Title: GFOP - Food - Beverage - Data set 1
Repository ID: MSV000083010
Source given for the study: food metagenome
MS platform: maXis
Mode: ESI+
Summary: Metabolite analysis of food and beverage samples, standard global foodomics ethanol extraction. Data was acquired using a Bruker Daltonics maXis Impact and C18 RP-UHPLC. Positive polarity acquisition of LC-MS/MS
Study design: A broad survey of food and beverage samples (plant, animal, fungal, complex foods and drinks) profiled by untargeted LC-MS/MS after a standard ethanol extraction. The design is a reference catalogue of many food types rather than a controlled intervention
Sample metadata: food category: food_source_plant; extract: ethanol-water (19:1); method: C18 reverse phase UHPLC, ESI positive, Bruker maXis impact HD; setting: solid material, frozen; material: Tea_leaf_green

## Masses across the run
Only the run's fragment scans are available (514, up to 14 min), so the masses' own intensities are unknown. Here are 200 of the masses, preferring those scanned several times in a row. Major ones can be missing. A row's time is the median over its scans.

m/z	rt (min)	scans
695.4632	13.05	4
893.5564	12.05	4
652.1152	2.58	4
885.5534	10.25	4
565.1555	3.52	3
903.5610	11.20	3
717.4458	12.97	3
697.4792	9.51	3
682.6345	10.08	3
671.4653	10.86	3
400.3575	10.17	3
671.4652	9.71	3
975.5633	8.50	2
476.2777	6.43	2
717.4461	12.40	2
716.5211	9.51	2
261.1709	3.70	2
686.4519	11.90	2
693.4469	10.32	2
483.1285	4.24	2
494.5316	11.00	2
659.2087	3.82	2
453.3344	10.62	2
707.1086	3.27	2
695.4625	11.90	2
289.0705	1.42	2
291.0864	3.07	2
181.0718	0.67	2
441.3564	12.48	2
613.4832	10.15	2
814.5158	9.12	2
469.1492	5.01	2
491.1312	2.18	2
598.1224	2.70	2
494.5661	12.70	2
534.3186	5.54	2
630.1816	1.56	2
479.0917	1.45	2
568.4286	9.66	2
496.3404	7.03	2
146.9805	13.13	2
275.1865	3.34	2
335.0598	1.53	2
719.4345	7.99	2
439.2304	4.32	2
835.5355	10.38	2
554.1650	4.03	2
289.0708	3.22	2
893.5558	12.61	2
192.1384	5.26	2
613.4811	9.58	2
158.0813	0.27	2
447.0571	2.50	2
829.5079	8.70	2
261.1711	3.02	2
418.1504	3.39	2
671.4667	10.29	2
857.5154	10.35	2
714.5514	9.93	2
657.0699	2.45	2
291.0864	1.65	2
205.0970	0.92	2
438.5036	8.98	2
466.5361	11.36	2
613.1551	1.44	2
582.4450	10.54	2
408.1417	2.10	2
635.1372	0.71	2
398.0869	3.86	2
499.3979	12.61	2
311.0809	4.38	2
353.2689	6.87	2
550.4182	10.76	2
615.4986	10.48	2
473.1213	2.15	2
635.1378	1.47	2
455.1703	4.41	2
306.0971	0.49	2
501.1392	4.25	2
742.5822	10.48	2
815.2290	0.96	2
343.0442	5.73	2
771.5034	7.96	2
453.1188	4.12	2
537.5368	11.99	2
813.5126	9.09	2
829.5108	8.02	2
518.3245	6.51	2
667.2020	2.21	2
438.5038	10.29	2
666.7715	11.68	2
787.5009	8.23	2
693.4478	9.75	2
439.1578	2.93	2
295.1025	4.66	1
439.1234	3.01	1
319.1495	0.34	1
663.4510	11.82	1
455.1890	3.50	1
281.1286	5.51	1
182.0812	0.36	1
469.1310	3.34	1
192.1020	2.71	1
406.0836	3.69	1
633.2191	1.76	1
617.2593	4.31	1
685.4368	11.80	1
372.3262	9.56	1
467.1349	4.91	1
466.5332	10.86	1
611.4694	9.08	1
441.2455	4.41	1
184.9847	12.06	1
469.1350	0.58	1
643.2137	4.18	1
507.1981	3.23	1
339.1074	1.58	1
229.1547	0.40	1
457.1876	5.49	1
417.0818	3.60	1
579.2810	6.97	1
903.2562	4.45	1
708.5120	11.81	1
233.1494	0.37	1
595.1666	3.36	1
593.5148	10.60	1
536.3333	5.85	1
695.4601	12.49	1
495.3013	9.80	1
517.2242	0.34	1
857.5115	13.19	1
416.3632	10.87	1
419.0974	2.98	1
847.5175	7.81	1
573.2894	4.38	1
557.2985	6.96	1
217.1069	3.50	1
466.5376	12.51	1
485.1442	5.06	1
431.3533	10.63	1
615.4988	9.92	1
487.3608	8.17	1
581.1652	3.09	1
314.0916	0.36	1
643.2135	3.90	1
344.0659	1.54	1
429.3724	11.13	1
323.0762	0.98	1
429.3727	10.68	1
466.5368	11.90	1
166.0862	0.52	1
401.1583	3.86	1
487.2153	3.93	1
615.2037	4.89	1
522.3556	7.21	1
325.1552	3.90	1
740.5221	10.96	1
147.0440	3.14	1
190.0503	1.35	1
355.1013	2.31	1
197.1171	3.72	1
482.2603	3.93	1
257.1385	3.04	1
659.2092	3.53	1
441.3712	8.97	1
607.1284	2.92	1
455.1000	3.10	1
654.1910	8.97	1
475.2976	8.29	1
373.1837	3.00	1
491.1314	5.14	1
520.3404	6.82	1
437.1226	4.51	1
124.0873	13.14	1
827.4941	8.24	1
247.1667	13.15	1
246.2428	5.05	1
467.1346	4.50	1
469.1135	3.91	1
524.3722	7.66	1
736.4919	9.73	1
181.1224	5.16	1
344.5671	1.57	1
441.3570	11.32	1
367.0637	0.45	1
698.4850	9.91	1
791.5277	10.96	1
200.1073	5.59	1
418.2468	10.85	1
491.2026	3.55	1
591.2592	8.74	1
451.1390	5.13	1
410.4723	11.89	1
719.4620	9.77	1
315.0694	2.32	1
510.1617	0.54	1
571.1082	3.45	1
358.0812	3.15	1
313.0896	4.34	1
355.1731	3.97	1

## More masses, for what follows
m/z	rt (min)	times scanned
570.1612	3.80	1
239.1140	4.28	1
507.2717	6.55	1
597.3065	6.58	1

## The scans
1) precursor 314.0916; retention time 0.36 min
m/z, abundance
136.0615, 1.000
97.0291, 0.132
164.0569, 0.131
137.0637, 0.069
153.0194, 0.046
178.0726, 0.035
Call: Neutral formula C11H15N5O4S ([M+H]+); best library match 5'-Deoxy-5'-(methylsulfinyl)adenosine, SMILES CS(=O)CC1OC(n2cnc3c(N)ncnc32)C(O)C1O.
Peak formulas, by exact mass: 97.0291 C5H5O2+ | 164.0569 C6H6N5O+ | 178.0726 C7H8N5O+

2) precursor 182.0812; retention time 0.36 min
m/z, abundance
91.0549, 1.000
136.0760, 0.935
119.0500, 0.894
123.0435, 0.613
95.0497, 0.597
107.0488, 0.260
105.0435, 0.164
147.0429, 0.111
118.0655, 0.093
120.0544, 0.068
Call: Tyrosine, C9H11NO3, [M+H]+, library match (level 2). SMILES NC(Cc1ccc(O)cc1)C(=O)O.
Peak formulas, by exact mass: 91.0549 C7H7+ benzyl/tropylium | 95.0497 C6H7O+ (loss of C3H5NO2) | 107.0488 C7H7O+ hydroxybenzyl | 118.0655 C8H8N+ (loss of CH2O2 + H2O) | 119.0500 C8H7O+ (loss of CH5NO2) | 123.0435 C7H7O2+ (loss of C2H5NO) | 136.0760 C8H10NO+ tyrosine immonium

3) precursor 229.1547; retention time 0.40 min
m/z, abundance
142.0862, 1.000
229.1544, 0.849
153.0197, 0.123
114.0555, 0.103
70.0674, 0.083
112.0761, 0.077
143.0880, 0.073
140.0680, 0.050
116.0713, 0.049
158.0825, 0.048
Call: [M]+ of C11H21N2O3; best candidate, uncertain: Tmap, CC(C(=O)N1CCCC1C(=O)[O-])[N+](C)(C)C.
Peak formulas, by exact mass: 112.0761 C6H10NO+ | 114.0555 C5H8NO2+ | 116.0713 C5H10NO2+ | 142.0862 C7H12NO2+ (loss of C4H9NO) | 229.1544 precursor
Possible structures (probability): Tmap, CC(C(=O)N1CCCC1C(=O)[O-])[N+](C)(C)C as [M]+, p=0.66 | C[N+](C)(C)CCC(=O)N1CCCC1C(=O)O as [M]+ (in silico), p=0.03 | not listed, p=0.31

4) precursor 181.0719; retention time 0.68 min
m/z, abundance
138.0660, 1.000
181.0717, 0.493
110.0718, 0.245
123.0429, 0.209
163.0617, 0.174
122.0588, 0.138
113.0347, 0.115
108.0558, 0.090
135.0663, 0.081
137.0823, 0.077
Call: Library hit: Theobromine; C7H8N4O2; [M+H]+; Cn1cnc2c1c(=O)[nH]c(=O)n2C.
Peak formulas, by exact mass: 108.0558 C5H6N3+ (loss of C2H3NO2) | 110.0718 C5H8N3+ (loss of C2HNO2) | 113.0347 C4H5N2O2+ (loss of C3H4N2) | 122.0588 C5H6N4+• | 123.0429 C5H5N3O+• | 135.0663 C6H7N4+ (loss of CH2O2) | 137.0823 C6H9N4+ (loss of CO2) | 138.0660 C6H8N3O+ (loss of HNCO) | 163.0617 C7H7N4O+ (loss of H2O) | 181.0717 precursor

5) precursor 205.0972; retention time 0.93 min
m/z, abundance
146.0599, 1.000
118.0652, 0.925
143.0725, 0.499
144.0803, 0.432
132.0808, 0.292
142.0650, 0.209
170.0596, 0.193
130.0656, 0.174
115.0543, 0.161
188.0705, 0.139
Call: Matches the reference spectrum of Tryptophan. Formula C11H12N2O2, ion [M+H]+, structure NC(Cc1c[nH]c2ccccc12)C(=O)O.
Peak formulas, by exact mass: 115.0543 C9H7+ (loss of C2H6N2O2) | 118.0652 C8H8N+ (loss of C3H5NO2) | 130.0656 C9H8N+ indolylmethyl (quinolinium) | 132.0808 C9H10N+ (loss of C2H3NO2) | 142.0650 C10H8N+ (loss of CH5NO2) | 143.0725 C10H9N+• | 144.0803 C10H10N+ (loss of CH3NO2) | 146.0599 C9H8NO+ (loss of C2H5NO) | 170.0596 C11H8NO+ (loss of H2O + NH3) | 188.0705 C11H10NO2+ (loss of NH3)

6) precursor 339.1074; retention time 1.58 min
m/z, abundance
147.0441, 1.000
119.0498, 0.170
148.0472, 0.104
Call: Tentatively 4-P-Coumaroylquinic acid, O=C(C=Cc1ccc(O)cc1)OC1C(O)CC(O)(C(=O)O)CC1O or a related isomer (C16H18O8, [M+H]+).
Peak formulas, by exact mass: 119.0498 C8H7O+ | 147.0441 C9H7O2+

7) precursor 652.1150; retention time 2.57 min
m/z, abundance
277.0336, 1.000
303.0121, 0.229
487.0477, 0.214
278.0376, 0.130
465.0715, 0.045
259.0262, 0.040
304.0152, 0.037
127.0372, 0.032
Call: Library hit: Corilagin; C27H22O18; [M+NH4]+; O=C(OC1OC2COC(=O)c3cc(O)c(O)c(O)c3-c3c(cc(O)c(O)c3O)C(=O)OC(C2O)C1O)c1cc(O)c(O)c(O)c1. Isomers are not excluded.
Peak formulas, by exact mass: 277.0336 C13H9O7+

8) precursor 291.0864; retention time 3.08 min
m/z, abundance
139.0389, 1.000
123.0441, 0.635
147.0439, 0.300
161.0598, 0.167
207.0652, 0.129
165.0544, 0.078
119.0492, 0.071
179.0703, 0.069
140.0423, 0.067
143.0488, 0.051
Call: epicatechin, C15H14O6, [M+H]+, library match (level 2). SMILES Oc1cc(O)c2c(c1)OC(c1ccc(O)c(O)c1)C(O)C2 Ambiguous: 3`,4,4`,5,7-Pentahydroxyflavan (Oc1cc(O)c2c(c1)OC(c1ccc(O)c(O)c1)CC2O) fits too.
Peak formulas, by exact mass: 119.0492 C8H7O+ | 123.0441 C7H7O2+ | 139.0389 C7H7O3+ | 143.0488 C10H7O+ | 147.0439 C9H7O2+ | 161.0598 C10H9O2+ | 165.0544 C9H9O3+ | 179.0703 C10H11O3+ | 207.0652 C11H11O4+ (loss of C4H4O2)

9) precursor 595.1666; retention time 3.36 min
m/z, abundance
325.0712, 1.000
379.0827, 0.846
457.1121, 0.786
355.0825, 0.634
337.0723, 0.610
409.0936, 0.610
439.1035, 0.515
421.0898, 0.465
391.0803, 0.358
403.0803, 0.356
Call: Level 2: Vicenin 2 | C27H30O15 | [M+H]+ | O=c1cc(-c2ccc(O)cc2)oc2c(C3OC(CO)C(O)C(O)C3O)c(O)c(C3OC(CO)C(O)C(O)C3O)c(O)c12 Could also be 5,7-dihydroxy-3-(4-hydroxyphenyl)-6,8-bis[3,4,5-trihydroxy-6-(hydroxymethyl)oxan-2-yl]chromen-4-one (O=c1c(-c2ccc(O)cc2)coc2c(C3OC(CO)C(O)C(O)C3O)c(O)c(C3OC(CO)C(O)C(O)C3O)c(O)c12).
Peak formulas, by exact mass: 325.0712 C18H13O6+ | 337.0723 C19H13O6+ | 355.0825 C19H15O7+ | 457.1121 C23H21O10+

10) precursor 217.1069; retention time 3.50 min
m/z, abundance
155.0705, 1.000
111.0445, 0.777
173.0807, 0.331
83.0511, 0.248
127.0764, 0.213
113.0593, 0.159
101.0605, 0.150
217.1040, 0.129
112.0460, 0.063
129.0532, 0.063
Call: [M+H]+ of C10H16O5; best candidate, uncertain: Lactone G (AA-DEG), O=C1CCCCC(=O)OCCOCCO1.
Peak formulas, by exact mass: 101.0605 C5H9O2+ | 111.0445 C6H7O2+ | 113.0593 C6H9O2+ | 127.0764 C7H11O2+ (loss of C3H6O3) | 155.0705 C8H11O3+ (loss of C2H6O2) | 173.0807 C8H13O4+ (loss of C2H4O)
Possible structures for C10H16O5 [M+H]+ (probability): Lactone G (AA-DEG), O=C1CCCCC(=O)OCCOCCO1, p=0.61 | not listed, p=0.39

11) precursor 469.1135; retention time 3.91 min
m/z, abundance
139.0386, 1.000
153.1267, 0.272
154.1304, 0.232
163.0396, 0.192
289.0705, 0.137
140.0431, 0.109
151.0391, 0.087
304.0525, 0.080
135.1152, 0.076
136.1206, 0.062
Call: [M+H]+ of C24H20O10; best candidate, uncertain: Epigallocatechin 3-O-caffeate, O=C(C=Cc1ccc(O)c(O)c1)OC1Cc2c(O)cc(O)cc2OC1c1cc(O)c(O)c(O)c1.
Peak formulas, by exact mass: 139.0386 C7H7O3+ | 151.0391 C8H7O3+ | 163.0396 C9H7O3+ | 289.0705 C15H13O6+
Possible structures for C24H20O10 [M+H]+ (probability): Epigallocatechin 3-O-caffeate, O=C(C=Cc1ccc(O)c(O)c1)OC1Cc2c(O)cc(O)cc2OC1c1cc(O)c(O)c(O)c1, p=0.51 | not listed, p=0.49

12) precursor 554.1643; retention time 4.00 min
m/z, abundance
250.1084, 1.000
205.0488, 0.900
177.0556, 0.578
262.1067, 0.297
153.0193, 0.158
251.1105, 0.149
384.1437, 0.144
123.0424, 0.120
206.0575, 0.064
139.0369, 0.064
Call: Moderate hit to Purines I-IV gallate, CCN1C(=O)CCC1c1c(O)cc(O)c2c1OC(c1ccc(O)c(O)c1)C(OC(=O)c1cc(O)c(O)c(O)c1)C2; C28H27NO11 as [M+H]+. The formula is firmer than the structure.
Peak formulas, by exact mass: 153.0193 C7H5O4+ | 177.0556 C10H9O3+ | 205.0488 C11H9O4+ | 250.1084 C13H16NO4+ | 262.1067 C14H16NO4+ | 384.1437 C21H22NO6+

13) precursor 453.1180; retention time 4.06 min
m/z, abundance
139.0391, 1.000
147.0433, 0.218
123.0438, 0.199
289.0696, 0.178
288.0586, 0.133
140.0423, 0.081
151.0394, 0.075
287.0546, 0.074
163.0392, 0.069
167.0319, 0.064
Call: Tentatively Epigallocatechin 3-O-p-coumarate, O=C(C=Cc1ccc(O)cc1)OC1Cc2c(O)cc(O)cc2OC1c1cc(O)c(O)c(O)c1 or a related isomer (C24H20O9, [M+H]+).
Peak formulas, by exact mass: 123.0438 C7H7O2+ | 139.0391 C7H7O3+ | 147.0433 C9H7O2+ | 151.0394 C8H7O3+ | 163.0392 C9H7O3+ | 287.0546 C15H11O6+ | 289.0696 C15H13O6+
Possible structures for C24H20O9 [M+H]+ (probability): Epigallocatechin 3-O-p-coumarate, O=C(C=Cc1ccc(O)cc1)OC1Cc2c(O)cc(O)cc2OC1c1cc(O)c(O)c(O)c1, p=0.38 | not listed, p=0.62

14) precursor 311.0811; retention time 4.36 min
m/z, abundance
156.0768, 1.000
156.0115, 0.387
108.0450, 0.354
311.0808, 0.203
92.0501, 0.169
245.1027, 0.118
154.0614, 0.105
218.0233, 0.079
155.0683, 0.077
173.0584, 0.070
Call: [M+H]+ of C12H14N4O4S, probably Sulfadimethoxine, COc1cc(NS(=O)(=O)c2ccc(N)cc2)nc(OC)n1.
Peak formulas, by exact mass: 92.0501 C6H6N+ | 108.0450 C6H6NO+ | 154.0614 C6H8N3O2+ | 156.0115 C6H6NO2S+ | 156.0768 C6H10N3O2+ | 218.0233 C6H8N3O4S+ (loss of C6H7N) | 245.1027 C12H13N4O2+ (loss of H2O2S) | 311.0808 precursor
Possible structures for C12H14N4O4S [M+H]+ (probability): Sulfadimethoxine, COc1cc(NS(=O)(=O)c2ccc(N)cc2)nc(OC)n1, p=0.79 | sulphamoprine, COc1cc(OC)nc(NS(=O)(=O)c2ccc(N)cc2)n1, p=0.09 | Sulfadoxine, COc1ncnc(NS(=O)(=O)c2ccc(N)cc2)c1OC, p=0.05 | not listed, p=0.07

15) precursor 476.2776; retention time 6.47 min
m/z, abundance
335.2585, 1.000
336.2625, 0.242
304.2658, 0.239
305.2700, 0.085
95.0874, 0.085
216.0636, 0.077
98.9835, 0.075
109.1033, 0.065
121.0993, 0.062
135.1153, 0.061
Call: Lipid: LPE 18:3 (C23H42NO7P, [M+H]+). Double-bond position and branching are not determined.
Peak formulas, by exact mass: 98.9835 H4O4P+ | 216.0636 C5H15NO6P+ | 335.2585 C21H35O3+

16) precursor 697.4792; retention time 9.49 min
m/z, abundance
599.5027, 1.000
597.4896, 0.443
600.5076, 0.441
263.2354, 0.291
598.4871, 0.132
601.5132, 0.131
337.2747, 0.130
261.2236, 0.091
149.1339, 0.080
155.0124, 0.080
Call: Tentatively the lipid PA 36:4 (C39H69O8P, [M+H]+). This scan alone may not settle the call.
Peak formulas, by exact mass: 337.2747 C21H37O3+ | 597.4896 C39H65O4+ | 599.5027 C39H67O4+ (loss of H3PO4)

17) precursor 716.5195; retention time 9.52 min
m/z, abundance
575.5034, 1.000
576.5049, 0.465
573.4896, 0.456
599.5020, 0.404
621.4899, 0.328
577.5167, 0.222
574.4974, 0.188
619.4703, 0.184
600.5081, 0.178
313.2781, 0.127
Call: Fragments are those of a phosphatidylethanolamine. Mass fits PE 34:2, C39H74NO8P, as [M+H]+. Only the total of carbons and double bonds is known.
Peak formulas, by exact mass: 313.2781 C22H35N+• | 573.4896 C37H65O4+ | 574.4974 C33H69NO4P+ | 575.5034 C37H67O4+ | 619.4703 C34H68O7P+ (loss of C5H7NO) | 621.4899 C37H68NO4P+•

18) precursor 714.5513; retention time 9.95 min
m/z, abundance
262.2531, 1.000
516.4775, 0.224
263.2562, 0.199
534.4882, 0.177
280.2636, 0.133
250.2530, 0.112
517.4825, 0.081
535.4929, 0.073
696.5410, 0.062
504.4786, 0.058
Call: Tentatively the lipid HexCer 34:2;O3 (C40H75NO9, [M+H]+).
Peak formulas, by exact mass: 250.2530 C17H32N+ | 262.2531 C18H32N+ | 280.2636 C18H34NO+ | 504.4786 C33H62NO2+ | 516.4775 C34H62NO2+ | 534.4882 C34H64NO3+ | 696.5410 C40H74NO8+ (loss of H2O)

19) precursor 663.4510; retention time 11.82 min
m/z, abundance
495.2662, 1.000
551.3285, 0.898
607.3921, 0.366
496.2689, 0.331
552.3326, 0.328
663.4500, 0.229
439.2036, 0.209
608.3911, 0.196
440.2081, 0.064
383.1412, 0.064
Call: Neutral formula C42H63O4P ([M+H]+); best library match Tris(2,4-di-tert-butylphenyl)phosphate, SMILES CC(C)(C)c1ccc(OP(=O)(Oc2ccc(C(C)(C)C)cc2C(C)(C)C)Oc2ccc(C(C)(C)C)cc2C(C)(C)C)c(C(C)(C)C)c1.
Peak formulas, by exact mass: 383.1412 C22H24O4P+ | 439.2036 C26H32O4P+ | 495.2662 C30H40O4P+ | 551.3285 C34H48O4P+ | 607.3921 C38H56O4P+ (loss of C4H8) | 663.4500 precursor

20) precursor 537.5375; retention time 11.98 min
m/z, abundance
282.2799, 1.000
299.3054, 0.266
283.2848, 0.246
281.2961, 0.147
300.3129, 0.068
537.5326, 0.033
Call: Tentatively N-[2-(hexadecanoylamino)ethyl]hexadecanamide, CCCCCCCCCCCCCCCC(=O)NCCNC(=O)CCCCCCCCCCCCCCC or a related isomer (C34H68N2O2, [M+H]+). Class: Fatty Acyls.
Peak formulas, by exact mass: 281.2961 C18H37N2+ | 282.2799 C18H36NO+ | 299.3054 C18H39N2O+ | 537.5326 precursor

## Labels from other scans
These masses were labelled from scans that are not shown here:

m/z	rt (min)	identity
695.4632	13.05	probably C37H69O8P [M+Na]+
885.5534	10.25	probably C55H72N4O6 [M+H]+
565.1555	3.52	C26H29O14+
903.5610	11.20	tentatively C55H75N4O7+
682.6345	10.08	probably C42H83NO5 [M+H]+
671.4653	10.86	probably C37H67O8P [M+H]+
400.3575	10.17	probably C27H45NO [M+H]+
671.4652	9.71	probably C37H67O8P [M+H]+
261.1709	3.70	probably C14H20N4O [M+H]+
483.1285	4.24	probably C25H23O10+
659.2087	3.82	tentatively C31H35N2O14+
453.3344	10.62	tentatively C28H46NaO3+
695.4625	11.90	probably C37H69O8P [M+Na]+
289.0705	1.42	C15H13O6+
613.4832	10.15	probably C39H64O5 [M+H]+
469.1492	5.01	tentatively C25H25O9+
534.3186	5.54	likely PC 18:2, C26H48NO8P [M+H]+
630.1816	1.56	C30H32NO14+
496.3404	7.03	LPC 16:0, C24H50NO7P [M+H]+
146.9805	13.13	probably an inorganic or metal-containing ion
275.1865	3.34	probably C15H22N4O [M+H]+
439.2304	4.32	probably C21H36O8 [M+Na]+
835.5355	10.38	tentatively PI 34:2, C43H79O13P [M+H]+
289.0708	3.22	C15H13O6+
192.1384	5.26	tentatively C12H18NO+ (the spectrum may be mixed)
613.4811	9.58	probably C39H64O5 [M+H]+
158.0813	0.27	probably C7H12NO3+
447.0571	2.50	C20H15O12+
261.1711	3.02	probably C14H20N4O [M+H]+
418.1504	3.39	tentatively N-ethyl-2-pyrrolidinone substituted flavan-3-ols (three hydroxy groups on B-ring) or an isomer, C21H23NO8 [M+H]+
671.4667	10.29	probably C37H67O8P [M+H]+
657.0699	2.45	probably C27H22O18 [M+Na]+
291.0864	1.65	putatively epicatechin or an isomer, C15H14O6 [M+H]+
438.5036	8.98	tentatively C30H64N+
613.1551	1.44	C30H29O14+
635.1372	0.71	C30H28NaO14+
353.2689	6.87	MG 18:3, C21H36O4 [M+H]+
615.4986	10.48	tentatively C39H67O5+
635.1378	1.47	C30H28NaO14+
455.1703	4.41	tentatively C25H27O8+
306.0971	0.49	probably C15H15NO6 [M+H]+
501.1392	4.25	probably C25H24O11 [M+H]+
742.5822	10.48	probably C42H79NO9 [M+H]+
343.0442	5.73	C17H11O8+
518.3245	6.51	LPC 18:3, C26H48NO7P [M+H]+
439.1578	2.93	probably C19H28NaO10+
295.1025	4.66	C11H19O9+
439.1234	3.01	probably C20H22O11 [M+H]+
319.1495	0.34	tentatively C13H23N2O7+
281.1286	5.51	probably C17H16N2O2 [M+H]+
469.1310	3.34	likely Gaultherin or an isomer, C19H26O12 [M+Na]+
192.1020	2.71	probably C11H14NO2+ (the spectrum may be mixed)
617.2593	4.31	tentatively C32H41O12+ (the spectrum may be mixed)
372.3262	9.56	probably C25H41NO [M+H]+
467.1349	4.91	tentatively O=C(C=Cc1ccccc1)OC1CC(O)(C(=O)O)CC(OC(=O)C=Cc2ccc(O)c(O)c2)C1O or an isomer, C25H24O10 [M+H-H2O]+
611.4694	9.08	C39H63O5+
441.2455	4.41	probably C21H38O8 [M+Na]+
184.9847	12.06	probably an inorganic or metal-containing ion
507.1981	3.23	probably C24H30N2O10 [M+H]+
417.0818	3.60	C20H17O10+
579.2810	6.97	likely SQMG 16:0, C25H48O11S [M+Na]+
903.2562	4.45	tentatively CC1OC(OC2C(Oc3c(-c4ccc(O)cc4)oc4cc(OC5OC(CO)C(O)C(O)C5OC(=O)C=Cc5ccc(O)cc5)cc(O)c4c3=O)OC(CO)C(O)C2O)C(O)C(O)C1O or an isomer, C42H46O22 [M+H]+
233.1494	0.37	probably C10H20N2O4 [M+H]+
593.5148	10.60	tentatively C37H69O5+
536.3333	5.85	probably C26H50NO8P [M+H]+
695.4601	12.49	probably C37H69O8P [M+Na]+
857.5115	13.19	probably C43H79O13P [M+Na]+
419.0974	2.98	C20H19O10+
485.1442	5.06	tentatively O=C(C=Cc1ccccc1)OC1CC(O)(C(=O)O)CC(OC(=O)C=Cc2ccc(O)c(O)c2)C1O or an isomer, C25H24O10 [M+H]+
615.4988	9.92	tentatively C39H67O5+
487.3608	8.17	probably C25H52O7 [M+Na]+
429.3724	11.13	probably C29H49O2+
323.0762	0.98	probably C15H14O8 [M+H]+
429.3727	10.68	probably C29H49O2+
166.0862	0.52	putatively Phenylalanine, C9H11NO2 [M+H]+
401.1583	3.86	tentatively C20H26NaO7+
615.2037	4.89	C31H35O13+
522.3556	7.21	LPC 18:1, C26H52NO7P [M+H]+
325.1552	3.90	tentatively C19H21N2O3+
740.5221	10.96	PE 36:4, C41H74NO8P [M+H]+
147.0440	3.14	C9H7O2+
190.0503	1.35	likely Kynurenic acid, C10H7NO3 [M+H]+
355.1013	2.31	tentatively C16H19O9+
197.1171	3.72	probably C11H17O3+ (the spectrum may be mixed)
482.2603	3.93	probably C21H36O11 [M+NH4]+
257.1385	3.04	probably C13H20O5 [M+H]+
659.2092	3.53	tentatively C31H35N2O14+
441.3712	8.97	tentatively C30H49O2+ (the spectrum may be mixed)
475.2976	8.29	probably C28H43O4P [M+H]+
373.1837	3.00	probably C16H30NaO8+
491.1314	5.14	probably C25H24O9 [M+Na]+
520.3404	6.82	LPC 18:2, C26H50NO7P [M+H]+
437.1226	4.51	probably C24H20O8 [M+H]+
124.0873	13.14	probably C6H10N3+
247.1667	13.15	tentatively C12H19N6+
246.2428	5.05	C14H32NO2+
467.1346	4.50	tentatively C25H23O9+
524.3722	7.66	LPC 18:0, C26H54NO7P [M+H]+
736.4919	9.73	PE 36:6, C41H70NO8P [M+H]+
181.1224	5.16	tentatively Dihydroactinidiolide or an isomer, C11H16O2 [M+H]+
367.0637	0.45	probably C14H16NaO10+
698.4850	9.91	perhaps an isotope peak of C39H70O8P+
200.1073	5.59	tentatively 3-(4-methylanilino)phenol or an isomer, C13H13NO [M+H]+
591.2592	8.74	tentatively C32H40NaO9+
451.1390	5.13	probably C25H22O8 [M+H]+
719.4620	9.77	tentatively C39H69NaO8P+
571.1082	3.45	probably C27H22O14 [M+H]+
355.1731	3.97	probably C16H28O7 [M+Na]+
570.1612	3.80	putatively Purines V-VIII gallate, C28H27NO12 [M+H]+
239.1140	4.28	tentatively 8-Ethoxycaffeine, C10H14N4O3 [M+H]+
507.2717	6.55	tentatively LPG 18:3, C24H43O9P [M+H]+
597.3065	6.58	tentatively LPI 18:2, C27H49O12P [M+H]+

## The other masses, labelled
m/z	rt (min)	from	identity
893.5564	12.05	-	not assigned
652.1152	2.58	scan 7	putatively Corilagin or an isomer, C27H22O18 [M+NH4]+
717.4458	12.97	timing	probably [M+2Na-H]+ of the molecule that gives 695.4632 (C37H69O8P)
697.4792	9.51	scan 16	tentatively PA 36:4, C39H69O8P [M+H]+
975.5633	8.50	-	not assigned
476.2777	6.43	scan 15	LPE 18:3, C23H42NO7P [M+H]+
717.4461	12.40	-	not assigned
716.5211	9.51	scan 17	PE 34:2, C39H74NO8P [M+H]+
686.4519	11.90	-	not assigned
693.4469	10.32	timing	probably [M+Na]+ of the molecule that gives 671.4667 (C37H67O8P)
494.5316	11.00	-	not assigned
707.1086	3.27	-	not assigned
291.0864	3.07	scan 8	putatively epicatechin or an isomer, C15H14O6 [M+H]+
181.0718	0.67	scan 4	putatively Theobromine, C7H8N4O2 [M+H]+
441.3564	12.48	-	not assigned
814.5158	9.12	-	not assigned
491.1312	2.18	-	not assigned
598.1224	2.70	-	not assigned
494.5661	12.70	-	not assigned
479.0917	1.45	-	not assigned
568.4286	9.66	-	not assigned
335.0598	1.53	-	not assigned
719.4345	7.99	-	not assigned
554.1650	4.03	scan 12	tentatively Purines I-IV gallate or an isomer, C28H27NO11 [M+H]+
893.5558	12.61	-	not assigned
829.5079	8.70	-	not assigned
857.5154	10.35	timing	probably [M+Na]+ of the molecule that gives 835.5355 (tentatively PI 34:2)
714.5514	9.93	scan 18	tentatively HexCer 34:2;O3, C40H75NO9 [M+H]+
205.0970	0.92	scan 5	putatively Tryptophan, C11H12N2O2 [M+H]+
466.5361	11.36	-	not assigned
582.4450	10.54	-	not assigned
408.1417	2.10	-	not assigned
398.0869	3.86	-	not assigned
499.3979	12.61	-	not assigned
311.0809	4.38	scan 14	likely Sulfadimethoxine, C12H14N4O4S [M+H]+, often an added standard
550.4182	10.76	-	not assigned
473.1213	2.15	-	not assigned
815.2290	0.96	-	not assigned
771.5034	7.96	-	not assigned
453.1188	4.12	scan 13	tentatively Epigallocatechin 3-O-p-coumarate or an isomer, C24H20O9 [M+H]+
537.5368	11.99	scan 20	tentatively N-[2-(hexadecanoylamino)ethyl]hexadecanamide or an isomer, C34H68N2O2 [M+H]+, usually a lab contaminant
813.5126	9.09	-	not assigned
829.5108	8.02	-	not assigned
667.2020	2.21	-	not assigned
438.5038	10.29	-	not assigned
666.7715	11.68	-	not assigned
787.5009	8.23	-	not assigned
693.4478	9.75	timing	probably [M+Na]+ of the molecule that gives 671.4652 (C37H67O8P)
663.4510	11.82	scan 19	putatively Tris(2,4-di-tert-butylphenyl)phosphate, C42H63O4P [M+H]+, usually a lab contaminant
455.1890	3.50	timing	probably [2M+Na]+ of the molecule that gives 217.1069 (tentatively Lactone G (AA-DEG)), usually a lab contaminant
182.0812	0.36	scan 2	putatively Tyrosine, C9H11NO3 [M+H]+
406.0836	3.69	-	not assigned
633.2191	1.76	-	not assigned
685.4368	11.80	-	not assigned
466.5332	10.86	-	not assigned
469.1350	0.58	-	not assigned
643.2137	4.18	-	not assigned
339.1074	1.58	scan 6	tentatively 4-P-Coumaroylquinic acid or an isomer, C16H18O8 [M+H]+
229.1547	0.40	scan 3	tentatively Tmap, C11H21N2O3 [M]+
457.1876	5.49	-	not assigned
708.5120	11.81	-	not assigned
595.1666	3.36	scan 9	putatively Vicenin 2 or an isomer, C27H30O15 [M+H]+
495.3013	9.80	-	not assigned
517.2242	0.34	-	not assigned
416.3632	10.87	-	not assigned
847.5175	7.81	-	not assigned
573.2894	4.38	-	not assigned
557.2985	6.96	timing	probably [M+H]+ of the molecule that gives 579.2810 (likely SQMG 16:0)
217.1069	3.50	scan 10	tentatively Lactone G (AA-DEG), C10H16O5 [M+H]+, usually a lab contaminant
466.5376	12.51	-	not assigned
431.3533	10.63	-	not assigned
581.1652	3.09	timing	probably [2M+H]+ of the molecule that gives 291.0864 (putatively epicatechin or an isomer)
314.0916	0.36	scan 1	putatively 5'-Deoxy-5'-(methylsulfinyl)adenosine, C11H15N5O4S [M+H]+
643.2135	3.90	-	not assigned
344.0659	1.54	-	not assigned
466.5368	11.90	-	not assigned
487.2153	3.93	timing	probably [M+Na]+ of the molecule that gives 482.2603 (C21H36O11)
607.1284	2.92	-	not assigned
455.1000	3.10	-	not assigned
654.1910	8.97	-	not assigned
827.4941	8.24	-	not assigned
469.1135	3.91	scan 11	tentatively Epigallocatechin 3-O-caffeate, C24H20O10 [M+H]+
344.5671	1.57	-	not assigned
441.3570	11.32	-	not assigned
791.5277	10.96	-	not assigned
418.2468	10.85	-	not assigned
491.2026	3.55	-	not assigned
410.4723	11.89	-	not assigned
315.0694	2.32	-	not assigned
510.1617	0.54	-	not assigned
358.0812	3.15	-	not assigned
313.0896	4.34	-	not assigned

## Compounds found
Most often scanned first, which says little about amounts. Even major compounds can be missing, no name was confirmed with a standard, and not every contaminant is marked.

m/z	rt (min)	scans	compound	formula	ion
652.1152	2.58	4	putatively Corilagin or an isomer	C27H22O18	[M+NH4]+
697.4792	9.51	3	tentatively PA 36:4	C39H69O8P	[M+H]+
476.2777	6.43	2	LPE 18:3	C23H42NO7P	[M+H]+
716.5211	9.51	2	PE 34:2	C39H74NO8P	[M+H]+
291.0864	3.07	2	putatively epicatechin or an isomer	C15H14O6	[M+H]+
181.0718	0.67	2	putatively Theobromine	C7H8N4O2	[M+H]+
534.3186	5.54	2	likely PC 18:2	C26H48NO8P	[M+H]+
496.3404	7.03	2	LPC 16:0	C24H50NO7P	[M+H]+
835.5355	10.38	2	tentatively PI 34:2	C43H79O13P	[M+H]+
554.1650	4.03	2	tentatively Purines I-IV gallate or an isomer	C28H27NO11	[M+H]+
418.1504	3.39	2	tentatively N-ethyl-2-pyrrolidinone substituted flavan-3-ols (three hydroxy groups on B-ring) or an isomer	C21H23NO8	[M+H]+
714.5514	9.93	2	tentatively HexCer 34:2;O3	C40H75NO9	[M+H]+
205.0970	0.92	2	putatively Tryptophan	C11H12N2O2	[M+H]+
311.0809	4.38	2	likely Sulfadimethoxine, often an added standard	C12H14N4O4S	[M+H]+
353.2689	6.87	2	MG 18:3	C21H36O4	[M+H]+
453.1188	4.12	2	tentatively Epigallocatechin 3-O-p-coumarate or an isomer	C24H20O9	[M+H]+
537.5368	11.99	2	tentatively N-[2-(hexadecanoylamino)ethyl]hexadecanamide or an isomer, usually a lab contaminant	C34H68N2O2	[M+H]+
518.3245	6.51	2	LPC 18:3	C26H48NO7P	[M+H]+
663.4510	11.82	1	putatively Tris(2,4-di-tert-butylphenyl)phosphate, usually a lab contaminant	C42H63O4P	[M+H]+
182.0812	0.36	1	putatively Tyrosine	C9H11NO3	[M+H]+
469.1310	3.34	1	likely Gaultherin or an isomer	C19H26O12	[M+Na]+
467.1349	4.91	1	tentatively O=C(C=Cc1ccccc1)OC1CC(O)(C(=O)O)CC(OC(=O)C=Cc2ccc(O)c(O)c2)C1O or an isomer	C25H24O10	[M+H-H2O]+
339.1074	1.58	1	tentatively 4-P-Coumaroylquinic acid or an isomer	C16H18O8	[M+H]+
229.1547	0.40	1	tentatively Tmap	C11H21N2O3	[M]+
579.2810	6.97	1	likely SQMG 16:0	C25H48O11S	[M+Na]+
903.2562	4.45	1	tentatively CC1OC(OC2C(Oc3c(-c4ccc(O)cc4)oc4cc(OC5OC(CO)C(O)C(O)C5OC(=O)C=Cc5ccc(O)cc5)cc(O)c4c3=O)OC(CO)C(O)C2O)C(O)C(O)C1O or an isomer	C42H46O22	[M+H]+
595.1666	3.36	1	putatively Vicenin 2 or an isomer	C27H30O15	[M+H]+
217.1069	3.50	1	tentatively Lactone G (AA-DEG), usually a lab contaminant	C10H16O5	[M+H]+
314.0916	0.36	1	putatively 5'-Deoxy-5'-(methylsulfinyl)adenosine	C11H15N5O4S	[M+H]+
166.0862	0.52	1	putatively Phenylalanine	C9H11NO2	[M+H]+
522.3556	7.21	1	LPC 18:1	C26H52NO7P	[M+H]+
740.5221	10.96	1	PE 36:4	C41H74NO8P	[M+H]+
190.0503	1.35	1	likely Kynurenic acid	C10H7NO3	[M+H]+
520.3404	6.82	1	LPC 18:2	C26H50NO7P	[M+H]+
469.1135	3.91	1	tentatively Epigallocatechin 3-O-caffeate	C24H20O10	[M+H]+
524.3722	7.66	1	LPC 18:0	C26H54NO7P	[M+H]+
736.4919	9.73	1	PE 36:6	C41H70NO8P	[M+H]+
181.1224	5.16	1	tentatively Dihydroactinidiolide or an isomer	C11H16O2	[M+H]+
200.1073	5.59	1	tentatively 3-(4-methylanilino)phenol or an isomer	C13H13NO	[M+H]+
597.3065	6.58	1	tentatively LPI 18:2	C27H49O12P	[M+H]+
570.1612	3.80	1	putatively Purines V-VIII gallate	C28H27NO12	[M+H]+
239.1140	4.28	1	tentatively 8-Ethoxycaffeine	C10H14N4O3	[M+H]+
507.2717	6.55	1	tentatively LPG 18:3	C24H43O9P	[M+H]+